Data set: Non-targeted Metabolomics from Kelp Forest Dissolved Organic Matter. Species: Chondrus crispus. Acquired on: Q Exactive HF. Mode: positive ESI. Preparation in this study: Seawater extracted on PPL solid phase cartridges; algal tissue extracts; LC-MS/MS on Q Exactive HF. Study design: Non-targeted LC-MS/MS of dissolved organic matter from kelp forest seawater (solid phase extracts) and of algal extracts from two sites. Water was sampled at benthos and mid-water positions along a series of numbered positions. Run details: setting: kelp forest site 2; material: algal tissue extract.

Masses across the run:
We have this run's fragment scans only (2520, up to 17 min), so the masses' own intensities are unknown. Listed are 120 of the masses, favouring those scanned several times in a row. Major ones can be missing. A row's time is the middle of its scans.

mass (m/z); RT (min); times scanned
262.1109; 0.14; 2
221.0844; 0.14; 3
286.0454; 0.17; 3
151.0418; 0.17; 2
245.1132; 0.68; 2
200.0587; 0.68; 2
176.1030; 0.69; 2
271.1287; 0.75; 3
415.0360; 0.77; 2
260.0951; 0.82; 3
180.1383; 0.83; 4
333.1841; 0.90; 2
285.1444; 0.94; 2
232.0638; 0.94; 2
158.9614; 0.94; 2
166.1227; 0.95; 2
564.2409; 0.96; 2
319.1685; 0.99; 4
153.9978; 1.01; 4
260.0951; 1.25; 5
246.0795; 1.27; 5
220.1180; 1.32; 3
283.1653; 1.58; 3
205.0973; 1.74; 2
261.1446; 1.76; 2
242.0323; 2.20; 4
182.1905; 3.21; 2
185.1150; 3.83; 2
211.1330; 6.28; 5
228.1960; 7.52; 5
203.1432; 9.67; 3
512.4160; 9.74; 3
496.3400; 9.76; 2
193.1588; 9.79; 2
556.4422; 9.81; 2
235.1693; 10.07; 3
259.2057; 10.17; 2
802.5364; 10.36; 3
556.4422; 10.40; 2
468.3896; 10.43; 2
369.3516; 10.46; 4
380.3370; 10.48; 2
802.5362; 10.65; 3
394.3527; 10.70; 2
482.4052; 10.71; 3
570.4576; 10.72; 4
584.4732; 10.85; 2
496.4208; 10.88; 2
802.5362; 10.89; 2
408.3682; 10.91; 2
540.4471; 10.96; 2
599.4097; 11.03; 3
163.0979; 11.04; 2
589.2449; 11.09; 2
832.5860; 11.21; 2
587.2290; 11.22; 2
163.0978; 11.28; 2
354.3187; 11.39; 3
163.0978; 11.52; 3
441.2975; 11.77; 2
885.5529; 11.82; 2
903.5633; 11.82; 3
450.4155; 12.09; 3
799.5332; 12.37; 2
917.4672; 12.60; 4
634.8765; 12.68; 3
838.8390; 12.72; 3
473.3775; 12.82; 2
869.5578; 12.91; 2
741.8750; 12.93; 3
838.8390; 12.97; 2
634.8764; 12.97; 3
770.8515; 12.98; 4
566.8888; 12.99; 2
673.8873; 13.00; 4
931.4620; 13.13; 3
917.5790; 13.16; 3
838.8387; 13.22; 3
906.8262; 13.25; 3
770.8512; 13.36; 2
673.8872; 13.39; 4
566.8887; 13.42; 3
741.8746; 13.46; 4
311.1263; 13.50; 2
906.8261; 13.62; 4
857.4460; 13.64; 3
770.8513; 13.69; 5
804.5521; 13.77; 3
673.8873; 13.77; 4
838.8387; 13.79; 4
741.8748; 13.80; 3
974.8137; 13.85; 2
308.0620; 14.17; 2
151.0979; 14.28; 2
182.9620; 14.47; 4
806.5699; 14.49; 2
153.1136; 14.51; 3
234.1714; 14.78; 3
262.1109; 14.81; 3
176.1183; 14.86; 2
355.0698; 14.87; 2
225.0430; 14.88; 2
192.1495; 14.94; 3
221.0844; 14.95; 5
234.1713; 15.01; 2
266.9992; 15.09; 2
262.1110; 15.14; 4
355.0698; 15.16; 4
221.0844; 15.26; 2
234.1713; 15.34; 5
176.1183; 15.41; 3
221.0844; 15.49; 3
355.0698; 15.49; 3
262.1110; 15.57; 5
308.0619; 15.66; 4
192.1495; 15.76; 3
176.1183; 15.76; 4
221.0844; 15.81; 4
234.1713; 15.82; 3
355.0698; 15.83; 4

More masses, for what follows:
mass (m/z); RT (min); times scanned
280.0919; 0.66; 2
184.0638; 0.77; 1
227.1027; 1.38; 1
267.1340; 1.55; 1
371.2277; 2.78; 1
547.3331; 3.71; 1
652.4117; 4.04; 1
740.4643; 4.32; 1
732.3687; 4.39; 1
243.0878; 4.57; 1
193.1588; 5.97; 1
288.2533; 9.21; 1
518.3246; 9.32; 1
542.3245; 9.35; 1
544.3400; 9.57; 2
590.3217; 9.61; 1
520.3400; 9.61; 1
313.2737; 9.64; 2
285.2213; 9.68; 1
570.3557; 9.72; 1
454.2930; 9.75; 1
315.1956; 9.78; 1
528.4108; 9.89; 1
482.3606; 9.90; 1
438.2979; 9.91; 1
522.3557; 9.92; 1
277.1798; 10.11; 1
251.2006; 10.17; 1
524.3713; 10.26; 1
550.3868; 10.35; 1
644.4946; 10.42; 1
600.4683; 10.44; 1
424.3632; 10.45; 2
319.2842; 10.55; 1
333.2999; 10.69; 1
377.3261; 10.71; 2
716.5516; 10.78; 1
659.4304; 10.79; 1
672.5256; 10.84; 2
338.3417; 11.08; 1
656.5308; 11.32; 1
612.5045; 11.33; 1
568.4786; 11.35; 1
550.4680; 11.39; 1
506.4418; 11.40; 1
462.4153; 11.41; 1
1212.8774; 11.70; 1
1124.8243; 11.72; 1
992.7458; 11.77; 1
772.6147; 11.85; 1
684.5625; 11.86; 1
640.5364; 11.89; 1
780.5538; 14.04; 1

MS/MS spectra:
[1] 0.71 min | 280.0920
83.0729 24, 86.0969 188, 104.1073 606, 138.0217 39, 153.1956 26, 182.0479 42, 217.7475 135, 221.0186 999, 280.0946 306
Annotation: [M+Na]+ of C8H20NO6P: Glycero-3-phosphocholine, C[N+](C)(C)CCOP(=O)([O-])OCC(O)CO. Estimated probability 0.97. Class: Glycerophospholipids.
Possible structures for C8H20NO6P [M+Na]+ (probability):
Glycero-3-phosphocholine, C[N+](C)(C)CCOP(=O)([O-])OCC(O)CO 97%
none of these 3%
Assigned peaks:
86.0969: C5H12N+
104.1073: C5H14NO+ choline
221.0186: C5H11NaO6P+ (piece *CCOP(=O)([O-])OCC(O)CO)
280.0946: precursor

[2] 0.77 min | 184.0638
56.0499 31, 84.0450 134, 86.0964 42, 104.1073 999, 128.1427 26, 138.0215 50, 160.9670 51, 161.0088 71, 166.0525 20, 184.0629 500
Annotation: [M+H]+ of C5H13NO4S, probably choline sulfate, C[N+](C)(C)CCOS(=O)(=O)[O-]. Estimated probability 0.80. Class: Organic sulfuric acids and derivatives.
Possible structures for C5H13NO4S [M+H]+ (probability):
choline sulfate, C[N+](C)(C)CCOS(=O)(=O)[O-] 80%
none of these 20%
Assigned peaks:
84.0450: C4H6NO+
86.0964: C5H12N+ (H2O4S lost)
104.1073: C5H14NO+ choline
138.0215: C3H8NO3S+ (C2H6O lost)
184.0629: precursor

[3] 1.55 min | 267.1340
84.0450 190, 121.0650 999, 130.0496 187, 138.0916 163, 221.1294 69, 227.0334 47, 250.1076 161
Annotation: [M+H]+ of C13H18N2O4, probably gamma-glutamyltyramine, NC(CCC(=O)NCCc1ccc(O)cc1)C(=O)O. Estimated probability 0.72. Class: Carboxylic acids and derivatives.
Possible structures for C13H18N2O4 [M+H]+ (probability):
gamma-glutamyltyramine, NC(CCC(=O)NCCc1ccc(O)cc1)C(=O)O 72%
NC(=O)CCC(NCCc1ccc(O)cc1)C(=O)O 3%
none of these 25%
Assigned peaks:
84.0450: C4H6NO+
121.0650: C8H9O+ (piece *CCc1ccc(O)cc1)
130.0496: C5H8NO3+ (piece *C(=O)CCC(N)C(=O)O)
138.0916: C8H12NO+ (piece *NCCc1ccc(O)cc1)
221.1294: C12H17N2O2+ (CH2O2 lost)
250.1076: C13H16NO4+ (NH3 lost)

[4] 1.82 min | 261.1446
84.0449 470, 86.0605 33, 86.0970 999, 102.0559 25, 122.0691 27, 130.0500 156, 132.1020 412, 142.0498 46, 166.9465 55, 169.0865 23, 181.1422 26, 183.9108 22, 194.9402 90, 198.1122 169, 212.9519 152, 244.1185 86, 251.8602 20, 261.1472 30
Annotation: C11H20N2O5, seen as [M+H]+. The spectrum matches gamma-Glutamylleucine, CC(C)CC(NC(=O)CCC(N)C(=O)O)C(=O)O (MSI level 2). Stereochemistry is not determined. (Organic acids and derivatives > Carboxylic acids and derivatives).
Assigned peaks:
84.0449: C4H6NO+
86.0605: C4H8NO+
86.0970: C5H12N+
102.0559: C4H8NO2+
130.0500: C5H8NO3+
132.1020: C6H14NO2+
142.0498: C6H8NO3+
169.0865: C9H13O3+ (C2H8N2O2 lost)
198.1122: C10H16NO3+ (CH5NO2 lost)
244.1185: C11H18NO5+ (NH3 lost)
261.1472: precursor

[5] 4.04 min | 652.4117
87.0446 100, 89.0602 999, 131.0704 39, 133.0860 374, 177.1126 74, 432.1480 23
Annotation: [M+NH4]+ of C28H58O15, probably HO-PEG14-OH, OCCOCCOCCOCCOCCOCCOCCOCCOCCOCCOCCOCCOCCOCCO. Estimated probability 0.86. Class: Organooxygen compounds.
Possible structures for C28H58O15 [M+NH4]+ (probability):
HO-PEG14-OH, OCCOCCOCCOCCOCCOCCOCCOCCOCCOCCOCCOCCOCCOCCO 86%
none of these 14%
Assigned peaks:
87.0446: C4H7O2+
89.0602: C4H9O2+ (piece *CCOCCO)
133.0860: C6H13O3+ (piece *CCOCCOCCO)
177.1126: C8H17O4+ (piece *CCOCCOCCOCCO)

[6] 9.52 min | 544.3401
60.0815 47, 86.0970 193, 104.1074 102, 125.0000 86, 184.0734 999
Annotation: LPC 20:4, C28H50NO7P, [M+H]+; lysophosphatidylcholine by its class-specific fragments.
Assigned peaks:
60.0815: C3H10N+
86.0970: C5H12N+
104.1074: C5H14NO+
125.0000: C2H6O4P+
184.0734: C5H15NO4P+

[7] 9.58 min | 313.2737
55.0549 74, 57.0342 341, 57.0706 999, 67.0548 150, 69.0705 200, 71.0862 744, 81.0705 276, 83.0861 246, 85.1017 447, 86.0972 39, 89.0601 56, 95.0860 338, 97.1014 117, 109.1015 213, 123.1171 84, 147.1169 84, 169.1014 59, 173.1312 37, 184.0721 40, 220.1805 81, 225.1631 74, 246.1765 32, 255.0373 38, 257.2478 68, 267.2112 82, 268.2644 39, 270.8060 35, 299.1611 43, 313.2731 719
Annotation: Probably MG 16:0, C19H38O4, as [M+H-H2O]+. Estimated probability 0.83.
Assigned peaks:
55.0549: C4H7+
57.0342: C3H5O+
57.0706: C4H9+
67.0548: C5H7+
69.0705: C5H9+
71.0862: C5H11+
81.0705: C6H9+
83.0861: C6H11+
85.1017: C6H13+
95.0860: C7H11+
97.1014: C7H13+
109.1015: C8H13+
123.1171: C9H15+
147.1169: C11H15+
257.2478: C16H33O2+ (C3H4O lost)
313.2731: precursor

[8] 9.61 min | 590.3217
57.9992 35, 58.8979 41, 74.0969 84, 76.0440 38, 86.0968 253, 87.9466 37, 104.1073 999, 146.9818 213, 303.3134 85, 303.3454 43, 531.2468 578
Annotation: Tentatively the lipid LPC 22:6 (C30H50NO7P, [M+Na]+). Estimated probability 0.59.
Assigned peaks:
74.0969: C4H12N+
86.0968: C5H12N+
104.1073: C5H14NO+
146.9818: C2H5NaO4P+

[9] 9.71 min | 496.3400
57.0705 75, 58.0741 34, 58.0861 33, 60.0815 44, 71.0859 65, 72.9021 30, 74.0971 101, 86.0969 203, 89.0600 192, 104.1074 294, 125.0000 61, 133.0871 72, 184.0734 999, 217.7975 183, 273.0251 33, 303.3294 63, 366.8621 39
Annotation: LPC 16:0, C24H50NO7P, [M+H]+; lysophosphatidylcholine by its class-specific fragments. The spectrum gives chain length, not branching or attachment site.
Assigned peaks:
57.0705: C4H9+
60.0815: C3H10N+
71.0859: C5H11+
74.0971: C4H12N+
86.0969: C5H12N+
104.1074: C5H14NO+
125.0000: C2H6O4P+
184.0734: C5H15NO4P+

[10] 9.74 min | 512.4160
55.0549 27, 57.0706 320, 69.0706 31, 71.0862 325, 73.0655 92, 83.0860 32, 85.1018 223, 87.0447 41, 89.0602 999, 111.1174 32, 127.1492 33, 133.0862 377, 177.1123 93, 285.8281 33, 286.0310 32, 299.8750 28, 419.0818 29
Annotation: Tentatively Dodecylheptaglycol, CCCCCCCCCCCCOCCOCCOCCOCCOCCOCCOCCO or a related isomer (C26H54O8, [M+NH4]+). Estimated probability 0.53. Class: Organooxygen compounds.
Assigned peaks:
57.0706: C4H9+
71.0862: C5H11+
73.0655: C4H9O+
85.1018: C6H13+
87.0447: C4H7O2+
89.0602: C4H9O2+
133.0862: C6H13O3+
177.1123: C8H17O4+

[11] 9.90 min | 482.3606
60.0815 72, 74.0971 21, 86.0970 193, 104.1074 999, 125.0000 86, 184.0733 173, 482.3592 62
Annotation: C24H52NO6P, seen as [M+H]+: LPC O-16:0. Belongs to ether lysophosphatidylcholine.
Assigned peaks:
60.0815: C3H10N+
86.0970: C5H12N+
104.1074: C5H14NO+
125.0000: C2H6O4P+
184.0733: C5H15NO4P+
482.3592: precursor

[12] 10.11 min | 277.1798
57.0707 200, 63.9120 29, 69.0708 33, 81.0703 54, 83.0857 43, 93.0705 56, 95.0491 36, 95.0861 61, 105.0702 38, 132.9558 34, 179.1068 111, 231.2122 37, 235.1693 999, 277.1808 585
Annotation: Tentatively (2,6-ditert-butyl-4-formylphenyl) acetate, CC(=O)Oc1c(C(C)(C)C)cc(C=O)cc1C(C)(C)C or a related isomer (C17H24O3, [M+H]+). Estimated probability 0.50.
Possible structures for C17H24O3 [M+H]+ (probability):
(2,6-ditert-butyl-4-formylphenyl) acetate, CC(=O)Oc1c(C(C)(C)C)cc(C=O)cc1C(C)(C)C 35%
(2,4-ditert-butyl-6-formylphenyl) acetate, CC(=O)Oc1c(C=O)cc(C(C)(C)C)cc1C(C)(C)C 5%
(3,6-ditert-butyl-2-formylphenyl) acetate, CC(=O)Oc1c(C(C)(C)C)ccc(C(C)(C)C)c1C=O 3%
CC(=O)OC=C1C=C(C(C)(C)C)C(=O)C(C(C)(C)C)=C1 3%
none of these 54%
Assigned peaks:
57.0707: C4H9+
81.0703: C6H9+
83.0857: C6H11+
93.0705: C7H9+
95.0861: C7H11+
179.1068: C11H15O2+ (C6H10O lost)
235.1693: C15H23O2+ (C2H2O lost)
277.1808: precursor

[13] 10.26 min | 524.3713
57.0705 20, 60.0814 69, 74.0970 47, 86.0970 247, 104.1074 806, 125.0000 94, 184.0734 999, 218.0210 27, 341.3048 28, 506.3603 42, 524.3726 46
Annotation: lysophosphatidylcholine; LPC 18:0; C26H54NO7P; [M+H]+.
Assigned peaks:
60.0814: C3H10N+
74.0970: C4H12N+
86.0970: C5H12N+
104.1074: C5H14NO+
125.0000: C2H6O4P+
184.0734: C5H15NO4P+
524.3726: precursor

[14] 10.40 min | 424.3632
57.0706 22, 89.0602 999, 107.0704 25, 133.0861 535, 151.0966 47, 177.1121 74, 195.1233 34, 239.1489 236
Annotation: [M+NH4]+ of C22H46O6; probably Laureth-5, CCCCCCCCCCCCOCCOCCOCCOCCOCCO or a near isomer. Estimated probability 0.78. Class: Organooxygen compounds.
Possible structures for C22H46O6 [M+NH4]+ (probability):
Laureth-5, CCCCCCCCCCCCOCCOCCOCCOCCOCCO 49%
CCCCCCCCCCC(C)OCCOCCOCCOCCOCCO 17%
CCCCCCCCCC(CC)OCCOCCOCCOCCOCCO 9%
CCCCCCCC(CCCC)OCCOCCOCCOCCOCCO 4%
none of these 21%
Assigned peaks:
151.0966: C6H15O4+
239.1489: C10H23O6+

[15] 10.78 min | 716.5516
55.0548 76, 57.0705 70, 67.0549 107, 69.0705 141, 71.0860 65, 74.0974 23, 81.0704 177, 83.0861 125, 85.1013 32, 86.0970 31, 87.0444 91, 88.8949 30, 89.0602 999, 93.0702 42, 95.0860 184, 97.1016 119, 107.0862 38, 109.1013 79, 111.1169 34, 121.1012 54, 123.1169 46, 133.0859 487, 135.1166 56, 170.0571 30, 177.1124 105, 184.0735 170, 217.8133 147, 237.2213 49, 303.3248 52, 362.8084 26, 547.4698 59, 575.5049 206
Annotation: Tentatively CCCCCCCCCCCCCCOCCOCCOCCOCCOCCOCCOCCOCCOCCOCCOCCO or a related isomer (C36H74O12, [M+NH4]+). Estimated probability 0.50.
Possible structures for C36H74O12 [M+NH4]+ (probability):
CCCCCCCCCCCCCCOCCOCCOCCOCCOCCOCCOCCOCCOCCOCCOCCO 40%
CCCCCCCCCCCCOCC(CC)OCCOCCOCCOCCOCCOCCOCCOCCOCCOCCO 7%
CCCCCCCCCCCCOCCCCOCCOCCOCCOCCOCCOCCOCCOCCOCCOCCO 4%
CCCCCCCCOCCOCCOCCOCCOCCOCCOCCOCCOCCOCCOCCOCCCCCC 4%
none of these 45%
Assigned peaks:
55.0548: C4H7+
57.0705: C4H9+
67.0549: C5H7+
69.0705: C5H9+
71.0860: C5H11+
81.0704: C6H9+
83.0861: C6H11+
87.0444: C4H7O2+
89.0602: C4H9O2+
93.0702: C7H9+
95.0860: C7H11+
97.1016: C7H13+
109.1013: C8H13+
121.1012: C9H13+
123.1169: C9H15+
133.0859: C6H13O3+
135.1166: C10H15+
177.1124: C8H17O4+
237.2213: C16H29O+

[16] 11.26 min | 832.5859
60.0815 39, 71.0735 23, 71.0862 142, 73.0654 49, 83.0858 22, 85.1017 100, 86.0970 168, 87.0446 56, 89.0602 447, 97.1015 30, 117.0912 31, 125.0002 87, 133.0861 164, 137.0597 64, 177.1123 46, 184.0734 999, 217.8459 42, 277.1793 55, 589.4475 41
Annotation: [M+H]+ of PC 40:7, C48H82NO8P (rule-based lipid annotation).
Assigned peaks:
71.0862: C5H11+
73.0654: C4H9O+
85.1017: C6H13+
86.0970: C5H12N+
87.0446: C4H7O2+
125.0002: C2H6O4P+
137.0597: C8H9O2+
184.0734: C5H15NO4P+

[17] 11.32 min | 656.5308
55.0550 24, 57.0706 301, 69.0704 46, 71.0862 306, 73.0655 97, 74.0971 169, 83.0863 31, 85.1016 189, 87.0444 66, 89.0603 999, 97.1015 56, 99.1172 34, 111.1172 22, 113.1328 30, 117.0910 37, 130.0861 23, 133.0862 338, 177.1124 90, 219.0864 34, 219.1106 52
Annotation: [M+NH4]+ of C34H70O10; probably CCCCCCCCCCCCCCCCOCCOCCOCCOCCOCCOCCOCCOCCOCCO or a near isomer. Estimated probability 0.71. Class: Organooxygen compounds.
Assigned peaks:
57.0706: C4H9+
69.0704: C5H9+
71.0862: C5H11+
73.0655: C4H9O+
85.1016: C6H13+
87.0444: C4H7O2+
97.1015: C7H13+

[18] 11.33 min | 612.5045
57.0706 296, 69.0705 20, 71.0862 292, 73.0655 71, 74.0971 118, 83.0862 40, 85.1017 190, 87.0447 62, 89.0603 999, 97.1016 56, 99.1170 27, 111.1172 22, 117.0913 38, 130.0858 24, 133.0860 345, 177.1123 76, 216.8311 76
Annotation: Tentatively CCCCCCCCCCCCOCCOCCOCCOCCOCCOCCOCCOCCOCCCC or a related isomer (C32H66O9, [M+NH4]+). Estimated probability 0.65. Class: Organooxygen compounds.
Assigned peaks:
57.0706: C4H9+
71.0862: C5H11+
73.0655: C4H9O+
85.1017: C6H13+
87.0447: C4H7O2+
97.1016: C7H13+

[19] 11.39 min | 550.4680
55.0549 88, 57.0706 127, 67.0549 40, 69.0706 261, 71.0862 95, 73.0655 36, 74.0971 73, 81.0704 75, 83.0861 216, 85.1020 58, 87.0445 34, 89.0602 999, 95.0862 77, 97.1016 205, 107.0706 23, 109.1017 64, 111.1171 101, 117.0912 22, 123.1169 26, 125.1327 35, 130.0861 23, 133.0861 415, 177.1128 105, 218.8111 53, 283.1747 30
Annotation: Tentatively CCCCCCCCC=CCCCCCCCCOCCOCCOCCOCCOCCOCCO or a related isomer (C30H60O7, [M+NH4]+). Estimated probability 0.63. Class: Organooxygen compounds.
Assigned peaks:
55.0549: C4H7+
57.0706: C4H9+
67.0549: C5H7+
69.0706: C5H9+
71.0862: C5H11+
81.0704: C6H9+
83.0861: C6H11+
85.1020: C6H13+
95.0862: C7H11+
97.1016: C7H13+
109.1017: C8H13+
111.1171: C8H15+

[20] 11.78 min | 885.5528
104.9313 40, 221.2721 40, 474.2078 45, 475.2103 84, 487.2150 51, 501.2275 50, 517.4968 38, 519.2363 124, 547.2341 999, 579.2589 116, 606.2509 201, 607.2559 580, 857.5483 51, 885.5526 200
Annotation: Tentatively Pheophytin-b, C=Cc1c(C)c2cc3nc(c4c5[nH]c(cc6nc(cc1[nH]2)C(C=O)=C6CC)c(C)c5C(=O)C4C(=O)OC)C(CCC(=O)OCC=C(C)CCCC(C)CCCC(C)CCCC(C)C)C3C or a related isomer (C55H72N4O6, [M+H]+). Estimated probability 0.65. Class: Tetrapyrroles and derivatives.
Assigned peaks:
474.2078: C32H28NO3+
487.2150: C31H27N4O2+
501.2275: C31H33O6+
519.2363: C29H33N3O6+•
547.2341: C33H31N4O4+
607.2559: C35H35N4O6+
885.5526: precursor

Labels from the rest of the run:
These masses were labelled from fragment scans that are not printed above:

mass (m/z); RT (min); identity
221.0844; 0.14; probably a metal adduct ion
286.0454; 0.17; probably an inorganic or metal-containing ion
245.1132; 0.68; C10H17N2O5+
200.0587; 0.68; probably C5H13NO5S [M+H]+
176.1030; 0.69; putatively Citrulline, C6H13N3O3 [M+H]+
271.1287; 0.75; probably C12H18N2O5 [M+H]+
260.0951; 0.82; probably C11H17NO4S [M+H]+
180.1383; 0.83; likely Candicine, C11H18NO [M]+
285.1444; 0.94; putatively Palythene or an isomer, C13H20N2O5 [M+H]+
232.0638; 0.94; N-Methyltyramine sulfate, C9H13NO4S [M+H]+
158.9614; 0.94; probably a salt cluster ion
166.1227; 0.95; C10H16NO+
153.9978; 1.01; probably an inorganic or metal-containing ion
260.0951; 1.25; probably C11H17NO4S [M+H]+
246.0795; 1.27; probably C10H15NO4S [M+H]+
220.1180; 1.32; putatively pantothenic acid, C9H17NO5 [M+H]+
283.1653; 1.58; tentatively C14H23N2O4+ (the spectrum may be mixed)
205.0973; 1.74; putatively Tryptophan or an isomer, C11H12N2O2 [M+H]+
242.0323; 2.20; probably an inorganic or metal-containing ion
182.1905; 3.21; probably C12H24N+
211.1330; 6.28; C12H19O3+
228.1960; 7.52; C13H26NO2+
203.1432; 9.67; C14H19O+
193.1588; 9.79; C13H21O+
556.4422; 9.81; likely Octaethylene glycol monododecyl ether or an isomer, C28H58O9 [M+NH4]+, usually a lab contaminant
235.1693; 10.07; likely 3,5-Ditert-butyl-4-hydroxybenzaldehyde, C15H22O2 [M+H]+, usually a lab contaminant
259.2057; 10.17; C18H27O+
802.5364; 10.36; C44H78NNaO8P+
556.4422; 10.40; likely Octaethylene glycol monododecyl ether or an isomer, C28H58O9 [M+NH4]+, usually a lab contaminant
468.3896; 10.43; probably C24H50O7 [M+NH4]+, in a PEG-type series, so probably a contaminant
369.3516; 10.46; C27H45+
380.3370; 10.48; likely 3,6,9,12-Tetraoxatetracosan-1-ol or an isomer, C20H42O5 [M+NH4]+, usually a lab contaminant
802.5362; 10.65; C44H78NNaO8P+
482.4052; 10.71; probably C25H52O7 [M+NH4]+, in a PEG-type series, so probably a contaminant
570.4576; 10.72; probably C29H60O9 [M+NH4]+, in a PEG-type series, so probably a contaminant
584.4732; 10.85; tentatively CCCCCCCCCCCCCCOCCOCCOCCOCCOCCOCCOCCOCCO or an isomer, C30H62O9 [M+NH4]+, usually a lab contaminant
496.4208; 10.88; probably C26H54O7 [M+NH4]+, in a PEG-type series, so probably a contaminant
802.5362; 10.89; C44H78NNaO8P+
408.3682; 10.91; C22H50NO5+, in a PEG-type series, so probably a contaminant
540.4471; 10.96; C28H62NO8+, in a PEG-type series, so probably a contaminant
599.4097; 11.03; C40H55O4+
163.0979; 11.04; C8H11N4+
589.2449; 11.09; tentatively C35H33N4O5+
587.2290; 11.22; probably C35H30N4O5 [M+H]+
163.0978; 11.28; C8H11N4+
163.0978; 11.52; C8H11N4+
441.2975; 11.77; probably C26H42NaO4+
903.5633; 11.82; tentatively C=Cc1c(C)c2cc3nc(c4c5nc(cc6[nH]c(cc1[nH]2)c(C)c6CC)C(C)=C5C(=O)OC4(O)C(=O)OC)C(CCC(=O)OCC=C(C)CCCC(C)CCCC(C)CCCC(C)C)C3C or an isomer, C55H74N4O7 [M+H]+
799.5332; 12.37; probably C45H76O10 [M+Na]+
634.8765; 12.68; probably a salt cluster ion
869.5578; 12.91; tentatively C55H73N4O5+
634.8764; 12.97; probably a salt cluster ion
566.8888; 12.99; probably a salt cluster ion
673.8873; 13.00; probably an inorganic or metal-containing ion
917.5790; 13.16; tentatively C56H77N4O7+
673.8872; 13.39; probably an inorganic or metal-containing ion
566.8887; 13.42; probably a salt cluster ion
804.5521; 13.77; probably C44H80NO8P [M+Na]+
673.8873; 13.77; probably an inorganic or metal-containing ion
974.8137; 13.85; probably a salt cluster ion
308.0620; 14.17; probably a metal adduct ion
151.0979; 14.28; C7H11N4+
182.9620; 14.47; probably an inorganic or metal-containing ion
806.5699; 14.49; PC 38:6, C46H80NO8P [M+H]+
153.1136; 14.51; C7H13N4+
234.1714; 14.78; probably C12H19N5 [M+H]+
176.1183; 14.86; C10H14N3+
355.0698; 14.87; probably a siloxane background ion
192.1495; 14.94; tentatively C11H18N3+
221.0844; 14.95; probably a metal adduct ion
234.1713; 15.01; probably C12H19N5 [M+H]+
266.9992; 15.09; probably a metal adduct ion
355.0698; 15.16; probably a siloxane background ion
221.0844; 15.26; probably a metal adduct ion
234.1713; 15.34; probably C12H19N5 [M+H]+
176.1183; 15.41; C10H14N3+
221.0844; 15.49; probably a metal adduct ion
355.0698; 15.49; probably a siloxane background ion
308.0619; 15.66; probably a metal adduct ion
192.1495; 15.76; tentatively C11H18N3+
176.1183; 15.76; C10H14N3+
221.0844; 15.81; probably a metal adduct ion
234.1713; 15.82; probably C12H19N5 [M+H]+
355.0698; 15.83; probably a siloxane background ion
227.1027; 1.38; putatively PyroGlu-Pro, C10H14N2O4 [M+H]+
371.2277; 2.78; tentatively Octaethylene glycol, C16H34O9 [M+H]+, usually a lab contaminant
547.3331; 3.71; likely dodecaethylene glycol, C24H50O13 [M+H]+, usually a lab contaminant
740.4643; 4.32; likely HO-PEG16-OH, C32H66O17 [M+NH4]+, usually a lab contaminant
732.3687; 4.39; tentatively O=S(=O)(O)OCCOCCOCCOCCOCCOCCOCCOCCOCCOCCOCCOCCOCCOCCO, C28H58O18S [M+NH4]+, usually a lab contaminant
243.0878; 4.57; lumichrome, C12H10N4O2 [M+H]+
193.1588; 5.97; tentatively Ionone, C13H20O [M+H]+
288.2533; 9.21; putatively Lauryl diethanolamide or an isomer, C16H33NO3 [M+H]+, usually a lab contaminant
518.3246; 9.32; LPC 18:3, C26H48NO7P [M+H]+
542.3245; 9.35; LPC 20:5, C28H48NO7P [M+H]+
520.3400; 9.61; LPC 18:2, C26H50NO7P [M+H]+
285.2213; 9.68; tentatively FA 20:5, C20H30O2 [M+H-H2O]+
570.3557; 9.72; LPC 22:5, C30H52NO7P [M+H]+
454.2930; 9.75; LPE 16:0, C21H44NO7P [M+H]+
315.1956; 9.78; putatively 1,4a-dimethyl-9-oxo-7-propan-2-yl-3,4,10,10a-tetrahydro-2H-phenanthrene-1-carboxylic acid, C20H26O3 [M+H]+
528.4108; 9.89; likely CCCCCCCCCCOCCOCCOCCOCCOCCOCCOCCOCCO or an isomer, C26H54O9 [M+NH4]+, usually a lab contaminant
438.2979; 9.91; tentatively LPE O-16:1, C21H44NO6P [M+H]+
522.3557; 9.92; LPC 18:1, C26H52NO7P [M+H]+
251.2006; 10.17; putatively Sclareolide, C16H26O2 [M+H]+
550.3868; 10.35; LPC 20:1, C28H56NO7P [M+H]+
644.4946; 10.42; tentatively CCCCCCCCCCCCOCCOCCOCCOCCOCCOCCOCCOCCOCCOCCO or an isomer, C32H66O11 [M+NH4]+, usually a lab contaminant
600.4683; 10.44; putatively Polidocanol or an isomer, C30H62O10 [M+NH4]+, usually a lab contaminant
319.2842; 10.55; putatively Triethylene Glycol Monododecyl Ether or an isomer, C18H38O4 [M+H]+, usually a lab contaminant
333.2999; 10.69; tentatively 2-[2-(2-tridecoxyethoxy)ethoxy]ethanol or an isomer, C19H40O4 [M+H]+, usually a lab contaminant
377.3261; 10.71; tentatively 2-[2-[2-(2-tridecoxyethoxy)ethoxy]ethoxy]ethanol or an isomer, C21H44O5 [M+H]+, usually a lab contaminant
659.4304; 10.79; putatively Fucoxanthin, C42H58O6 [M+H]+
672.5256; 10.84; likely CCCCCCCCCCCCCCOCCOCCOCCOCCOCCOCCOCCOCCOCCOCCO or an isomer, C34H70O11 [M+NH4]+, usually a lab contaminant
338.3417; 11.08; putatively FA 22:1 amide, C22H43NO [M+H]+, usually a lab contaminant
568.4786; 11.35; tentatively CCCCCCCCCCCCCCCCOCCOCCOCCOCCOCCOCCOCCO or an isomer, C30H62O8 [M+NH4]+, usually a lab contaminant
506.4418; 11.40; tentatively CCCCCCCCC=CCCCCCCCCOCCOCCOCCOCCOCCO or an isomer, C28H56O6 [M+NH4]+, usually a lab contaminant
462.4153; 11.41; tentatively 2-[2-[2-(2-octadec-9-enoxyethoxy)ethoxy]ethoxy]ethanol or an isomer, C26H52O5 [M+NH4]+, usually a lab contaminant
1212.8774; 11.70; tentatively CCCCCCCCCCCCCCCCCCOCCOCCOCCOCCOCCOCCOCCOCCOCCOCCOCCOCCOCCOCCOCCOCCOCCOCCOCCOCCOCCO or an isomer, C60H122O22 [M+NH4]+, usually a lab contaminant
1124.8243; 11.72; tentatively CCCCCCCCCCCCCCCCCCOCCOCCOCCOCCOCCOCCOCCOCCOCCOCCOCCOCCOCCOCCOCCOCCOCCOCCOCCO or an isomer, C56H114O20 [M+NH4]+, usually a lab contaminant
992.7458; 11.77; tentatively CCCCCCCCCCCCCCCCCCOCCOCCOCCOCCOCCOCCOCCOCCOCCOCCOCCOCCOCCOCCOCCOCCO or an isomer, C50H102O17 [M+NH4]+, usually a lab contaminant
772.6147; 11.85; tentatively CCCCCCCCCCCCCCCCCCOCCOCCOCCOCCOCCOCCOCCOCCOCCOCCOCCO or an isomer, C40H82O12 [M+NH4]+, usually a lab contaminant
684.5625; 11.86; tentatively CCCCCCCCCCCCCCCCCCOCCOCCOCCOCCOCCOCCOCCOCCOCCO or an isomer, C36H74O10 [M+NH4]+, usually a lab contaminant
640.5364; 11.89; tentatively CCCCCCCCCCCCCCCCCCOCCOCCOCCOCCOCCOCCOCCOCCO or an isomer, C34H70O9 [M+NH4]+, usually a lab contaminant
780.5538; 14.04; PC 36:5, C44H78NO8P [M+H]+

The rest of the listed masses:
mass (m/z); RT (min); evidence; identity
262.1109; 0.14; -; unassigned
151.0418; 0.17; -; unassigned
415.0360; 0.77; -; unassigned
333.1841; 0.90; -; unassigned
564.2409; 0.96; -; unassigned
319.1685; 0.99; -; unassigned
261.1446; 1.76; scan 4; putatively gamma-Glutamylleucine or an isomer, C11H20N2O5 [M+H]+
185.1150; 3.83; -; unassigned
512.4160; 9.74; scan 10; tentatively Dodecylheptaglycol or an isomer, C26H54O8 [M+NH4]+, usually a lab contaminant
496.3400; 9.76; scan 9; LPC 16:0, C24H50NO7P [M+H]+
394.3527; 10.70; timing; probably [M+NH4]+ of the molecule that gives 377.3261 (C21H44O5), usually a lab contaminant
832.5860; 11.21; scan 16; PC 40:7, C48H82NO8P [M+H]+
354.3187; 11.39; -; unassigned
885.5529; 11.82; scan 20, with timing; tentatively Pheophytin-b or an isomer, C55H72N4O6 [M+H]+, though it may just be [M+H-H2O]+ of the molecule that gives 903.5633 (C55H74N4O7)
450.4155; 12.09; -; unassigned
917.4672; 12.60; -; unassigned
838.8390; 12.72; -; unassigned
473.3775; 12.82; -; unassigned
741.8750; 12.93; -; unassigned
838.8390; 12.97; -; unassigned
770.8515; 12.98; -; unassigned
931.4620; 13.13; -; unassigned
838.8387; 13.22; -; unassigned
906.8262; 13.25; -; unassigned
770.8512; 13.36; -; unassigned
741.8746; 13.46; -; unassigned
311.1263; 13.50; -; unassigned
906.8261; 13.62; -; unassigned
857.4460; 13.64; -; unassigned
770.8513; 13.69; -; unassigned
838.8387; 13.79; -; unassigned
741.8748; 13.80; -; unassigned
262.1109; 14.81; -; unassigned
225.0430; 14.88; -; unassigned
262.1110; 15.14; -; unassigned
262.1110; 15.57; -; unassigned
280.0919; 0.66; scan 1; Glycero-3-phosphocholine, C8H20NO6P [M+Na]+
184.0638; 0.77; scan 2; likely choline sulfate, C5H13NO4S [M+H]+
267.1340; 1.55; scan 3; likely gamma-glutamyltyramine, C13H18N2O4 [M+H]+
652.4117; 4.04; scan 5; likely HO-PEG14-OH, C28H58O15 [M+NH4]+, usually a lab contaminant
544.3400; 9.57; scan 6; LPC 20:4, C28H50NO7P [M+H]+
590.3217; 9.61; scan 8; tentatively LPC 22:6, C30H50NO7P [M+Na]+
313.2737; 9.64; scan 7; likely MG 16:0, C19H38O4 [M+H-H2O]+
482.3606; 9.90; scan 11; putatively LPC O-16:0, C24H52NO6P [M+H]+
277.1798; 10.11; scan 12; tentatively (2,6-ditert-butyl-4-formylphenyl) acetate or an isomer, C17H24O3 [M+H]+, usually a lab contaminant
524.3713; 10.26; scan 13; LPC 18:0, C26H54NO7P [M+H]+
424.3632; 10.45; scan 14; likely Laureth-5 or an isomer, C22H46O6 [M+NH4]+, usually a lab contaminant
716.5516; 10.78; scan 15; tentatively CCCCCCCCCCCCCCOCCOCCOCCOCCOCCOCCOCCOCCOCCOCCOCCO or an isomer, C36H74O12 [M+NH4]+, usually a lab contaminant
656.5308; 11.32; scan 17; likely CCCCCCCCCCCCCCCCOCCOCCOCCOCCOCCOCCOCCOCCOCCO or an isomer, C34H70O10 [M+NH4]+, usually a lab contaminant
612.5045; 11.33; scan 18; tentatively CCCCCCCCCCCCOCCOCCOCCOCCOCCOCCOCCOCCOCCCC or an isomer, C32H66O9 [M+NH4]+, usually a lab contaminant
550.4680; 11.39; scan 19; tentatively CCCCCCCCC=CCCCCCCCCOCCOCCOCCOCCOCCOCCO or an isomer, C30H60O7 [M+NH4]+, usually a lab contaminant

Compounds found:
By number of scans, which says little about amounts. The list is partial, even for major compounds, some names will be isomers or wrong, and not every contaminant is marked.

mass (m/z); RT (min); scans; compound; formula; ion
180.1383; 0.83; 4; likely Candicine; C11H18NO; [M]+
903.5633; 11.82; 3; tentatively C=Cc1c(C)c2cc3nc(c4c5nc(cc6[nH]c(cc1[nH]2)c(C)c6CC)C(C)=C5C(=O)OC4(O)C(=O)OC)C(CCC(=O)OCC=C(C)CCCC(C)CCCC(C)CCCC(C)C)C3C or an isomer; C55H74N4O7; [M+H]+
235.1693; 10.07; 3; likely 3,5-Ditert-butyl-4-hydroxybenzaldehyde, usually a lab contaminant; C15H22O2; [M+H]+
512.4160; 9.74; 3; tentatively Dodecylheptaglycol or an isomer, usually a lab contaminant; C26H54O8; [M+NH4]+
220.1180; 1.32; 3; putatively pantothenic acid; C9H17NO5; [M+H]+
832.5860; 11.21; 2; PC 40:7; C48H82NO8P; [M+H]+
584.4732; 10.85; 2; tentatively CCCCCCCCCCCCCCOCCOCCOCCOCCOCCOCCOCCOCCO or an isomer, usually a lab contaminant; C30H62O9; [M+NH4]+
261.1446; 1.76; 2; putatively gamma-Glutamylleucine or an isomer; C11H20N2O5; [M+H]+
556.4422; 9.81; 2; likely Octaethylene glycol monododecyl ether or an isomer, usually a lab contaminant; C28H58O9; [M+NH4]+
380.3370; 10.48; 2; likely 3,6,9,12-Tetraoxatetracosan-1-ol or an isomer, usually a lab contaminant; C20H42O5; [M+NH4]+
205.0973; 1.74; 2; putatively Tryptophan or an isomer; C11H12N2O2; [M+H]+
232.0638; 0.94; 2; N-Methyltyramine sulfate; C9H13NO4S; [M+H]+
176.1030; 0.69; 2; putatively Citrulline; C6H13N3O3; [M+H]+
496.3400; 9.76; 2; LPC 16:0; C24H50NO7P; [M+H]+
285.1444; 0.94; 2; putatively Palythene or an isomer; C13H20N2O5; [M+H]+
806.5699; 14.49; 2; PC 38:6; C46H80NO8P; [M+H]+
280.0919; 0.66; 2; Glycero-3-phosphocholine; C8H20NO6P; [M+Na]+
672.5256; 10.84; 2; likely CCCCCCCCCCCCCCOCCOCCOCCOCCOCCOCCOCCOCCOCCOCCO or an isomer, usually a lab contaminant; C34H70O11; [M+NH4]+
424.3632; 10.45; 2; likely Laureth-5 or an isomer, usually a lab contaminant; C22H46O6; [M+NH4]+
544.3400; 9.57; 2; LPC 20:4; C28H50NO7P; [M+H]+
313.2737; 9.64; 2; likely MG 16:0; C19H38O4; [M+H-H2O]+
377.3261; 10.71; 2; tentatively 2-[2-[2-(2-tridecoxyethoxy)ethoxy]ethoxy]ethanol or an isomer, usually a lab contaminant; C21H44O5; [M+H]+
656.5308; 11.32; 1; likely CCCCCCCCCCCCCCCCOCCOCCOCCOCCOCCOCCOCCOCCOCCO or an isomer, usually a lab contaminant; C34H70O10; [M+NH4]+
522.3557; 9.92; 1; LPC 18:1; C26H52NO7P; [M+H]+
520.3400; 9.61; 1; LPC 18:2; C26H50NO7P; [M+H]+
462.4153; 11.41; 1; tentatively 2-[2-[2-(2-octadec-9-enoxyethoxy)ethoxy]ethoxy]ethanol or an isomer, usually a lab contaminant; C26H52O5; [M+NH4]+
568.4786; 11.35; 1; tentatively CCCCCCCCCCCCCCCCOCCOCCOCCOCCOCCOCCOCCO or an isomer, usually a lab contaminant; C30H62O8; [M+NH4]+
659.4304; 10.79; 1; putatively Fucoxanthin; C42H58O6; [M+H]+
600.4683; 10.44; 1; putatively Polidocanol or an isomer, usually a lab contaminant; C30H62O10; [M+NH4]+
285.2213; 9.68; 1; tentatively FA 20:5; C20H30O2; [M+H-H2O]+
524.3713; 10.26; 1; LPC 18:0; C26H54NO7P; [M+H]+
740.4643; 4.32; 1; likely HO-PEG16-OH, usually a lab contaminant; C32H66O17; [M+NH4]+
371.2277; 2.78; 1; tentatively Octaethylene glycol, usually a lab contaminant; C16H34O9; [M+H]+
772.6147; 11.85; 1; tentatively CCCCCCCCCCCCCCCCCCOCCOCCOCCOCCOCCOCCOCCOCCOCCOCCOCCO or an isomer, usually a lab contaminant; C40H82O12; [M+NH4]+
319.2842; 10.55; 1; putatively Triethylene Glycol Monododecyl Ether or an isomer, usually a lab contaminant; C18H38O4; [M+H]+
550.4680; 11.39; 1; tentatively CCCCCCCCC=CCCCCCCCCOCCOCCOCCOCCOCCOCCO or an isomer, usually a lab contaminant; C30H60O7; [M+NH4]+
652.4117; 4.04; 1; likely HO-PEG14-OH, usually a lab contaminant; C28H58O15; [M+NH4]+
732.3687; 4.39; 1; tentatively O=S(=O)(O)OCCOCCOCCOCCOCCOCCOCCOCCOCCOCCOCCOCCOCCOCCO, usually a lab contaminant; C28H58O18S; [M+NH4]+
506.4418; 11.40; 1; tentatively CCCCCCCCC=CCCCCCCCCOCCOCCOCCOCCOCCO or an isomer, usually a lab contaminant; C28H56O6; [M+NH4]+
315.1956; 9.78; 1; putatively 1,4a-dimethyl-9-oxo-7-propan-2-yl-3,4,10,10a-tetrahydro-2H-phenanthrene-1-carboxylic acid; C20H26O3; [M+H]+
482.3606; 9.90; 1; putatively LPC O-16:0; C24H52NO6P; [M+H]+
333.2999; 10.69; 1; tentatively 2-[2-(2-tridecoxyethoxy)ethoxy]ethanol or an isomer, usually a lab contaminant; C19H40O4; [M+H]+
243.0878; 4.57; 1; lumichrome; C12H10N4O2; [M+H]+
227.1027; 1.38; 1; putatively PyroGlu-Pro; C10H14N2O4; [M+H]+
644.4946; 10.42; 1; tentatively CCCCCCCCCCCCOCCOCCOCCOCCOCCOCCOCCOCCOCCOCCO or an isomer, usually a lab contaminant; C32H66O11; [M+NH4]+
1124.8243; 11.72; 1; tentatively CCCCCCCCCCCCCCCCCCOCCOCCOCCOCCOCCOCCOCCOCCOCCOCCOCCOCCOCCOCCOCCOCCOCCOCCOCCO or an isomer, usually a lab contaminant; C56H114O20; [M+NH4]+
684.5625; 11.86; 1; tentatively CCCCCCCCCCCCCCCCCCOCCOCCOCCOCCOCCOCCOCCOCCOCCO or an isomer, usually a lab contaminant; C36H74O10; [M+NH4]+
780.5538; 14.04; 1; PC 36:5; C44H78NO8P; [M+H]+
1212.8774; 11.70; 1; tentatively CCCCCCCCCCCCCCCCCCOCCOCCOCCOCCOCCOCCOCCOCCOCCOCCOCCOCCOCCOCCOCCOCCOCCOCCOCCOCCOCCO or an isomer, usually a lab contaminant; C60H122O22; [M+NH4]+
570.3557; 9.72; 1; LPC 22:5; C30H52NO7P; [M+H]+
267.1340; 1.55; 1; likely gamma-glutamyltyramine; C13H18N2O4; [M+H]+
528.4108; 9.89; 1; likely CCCCCCCCCCOCCOCCOCCOCCOCCOCCOCCOCCO or an isomer, usually a lab contaminant; C26H54O9; [M+NH4]+
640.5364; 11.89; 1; tentatively CCCCCCCCCCCCCCCCCCOCCOCCOCCOCCOCCOCCOCCOCCO or an isomer, usually a lab contaminant; C34H70O9; [M+NH4]+
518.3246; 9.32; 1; LPC 18:3; C26H48NO7P; [M+H]+
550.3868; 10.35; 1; LPC 20:1; C28H56NO7P; [M+H]+
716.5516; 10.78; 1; tentatively CCCCCCCCCCCCCCOCCOCCOCCOCCOCCOCCOCCOCCOCCOCCOCCO or an isomer, usually a lab contaminant; C36H74O12; [M+NH4]+
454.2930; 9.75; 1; LPE 16:0; C21H44NO7P; [M+H]+
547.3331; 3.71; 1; likely dodecaethylene glycol, usually a lab contaminant; C24H50O13; [M+H]+
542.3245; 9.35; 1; LPC 20:5; C28H48NO7P; [M+H]+
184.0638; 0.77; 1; likely choline sulfate; C5H13NO4S; [M+H]+
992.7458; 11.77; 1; tentatively CCCCCCCCCCCCCCCCCCOCCOCCOCCOCCOCCOCCOCCOCCOCCOCCOCCOCCOCCOCCOCCOCCO or an isomer, usually a lab contaminant; C50H102O17; [M+NH4]+
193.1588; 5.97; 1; tentatively Ionone; C13H20O; [M+H]+
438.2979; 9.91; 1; tentatively LPE O-16:1; C21H44NO6P; [M+H]+
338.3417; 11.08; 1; putatively FA 22:1 amide, usually a lab contaminant; C22H43NO; [M+H]+
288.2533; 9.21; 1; putatively Lauryl diethanolamide or an isomer, usually a lab contaminant; C16H33NO3; [M+H]+
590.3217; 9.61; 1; tentatively LPC 22:6; C30H50NO7P; [M+Na]+
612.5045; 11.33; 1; tentatively CCCCCCCCCCCCOCCOCCOCCOCCOCCOCCOCCOCCOCCCC or an isomer, usually a lab contaminant; C32H66O9; [M+NH4]+
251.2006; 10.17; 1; putatively Sclareolide; C16H26O2; [M+H]+
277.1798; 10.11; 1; tentatively (2,6-ditert-butyl-4-formylphenyl) acetate or an isomer, usually a lab contaminant; C17H24O3; [M+H]+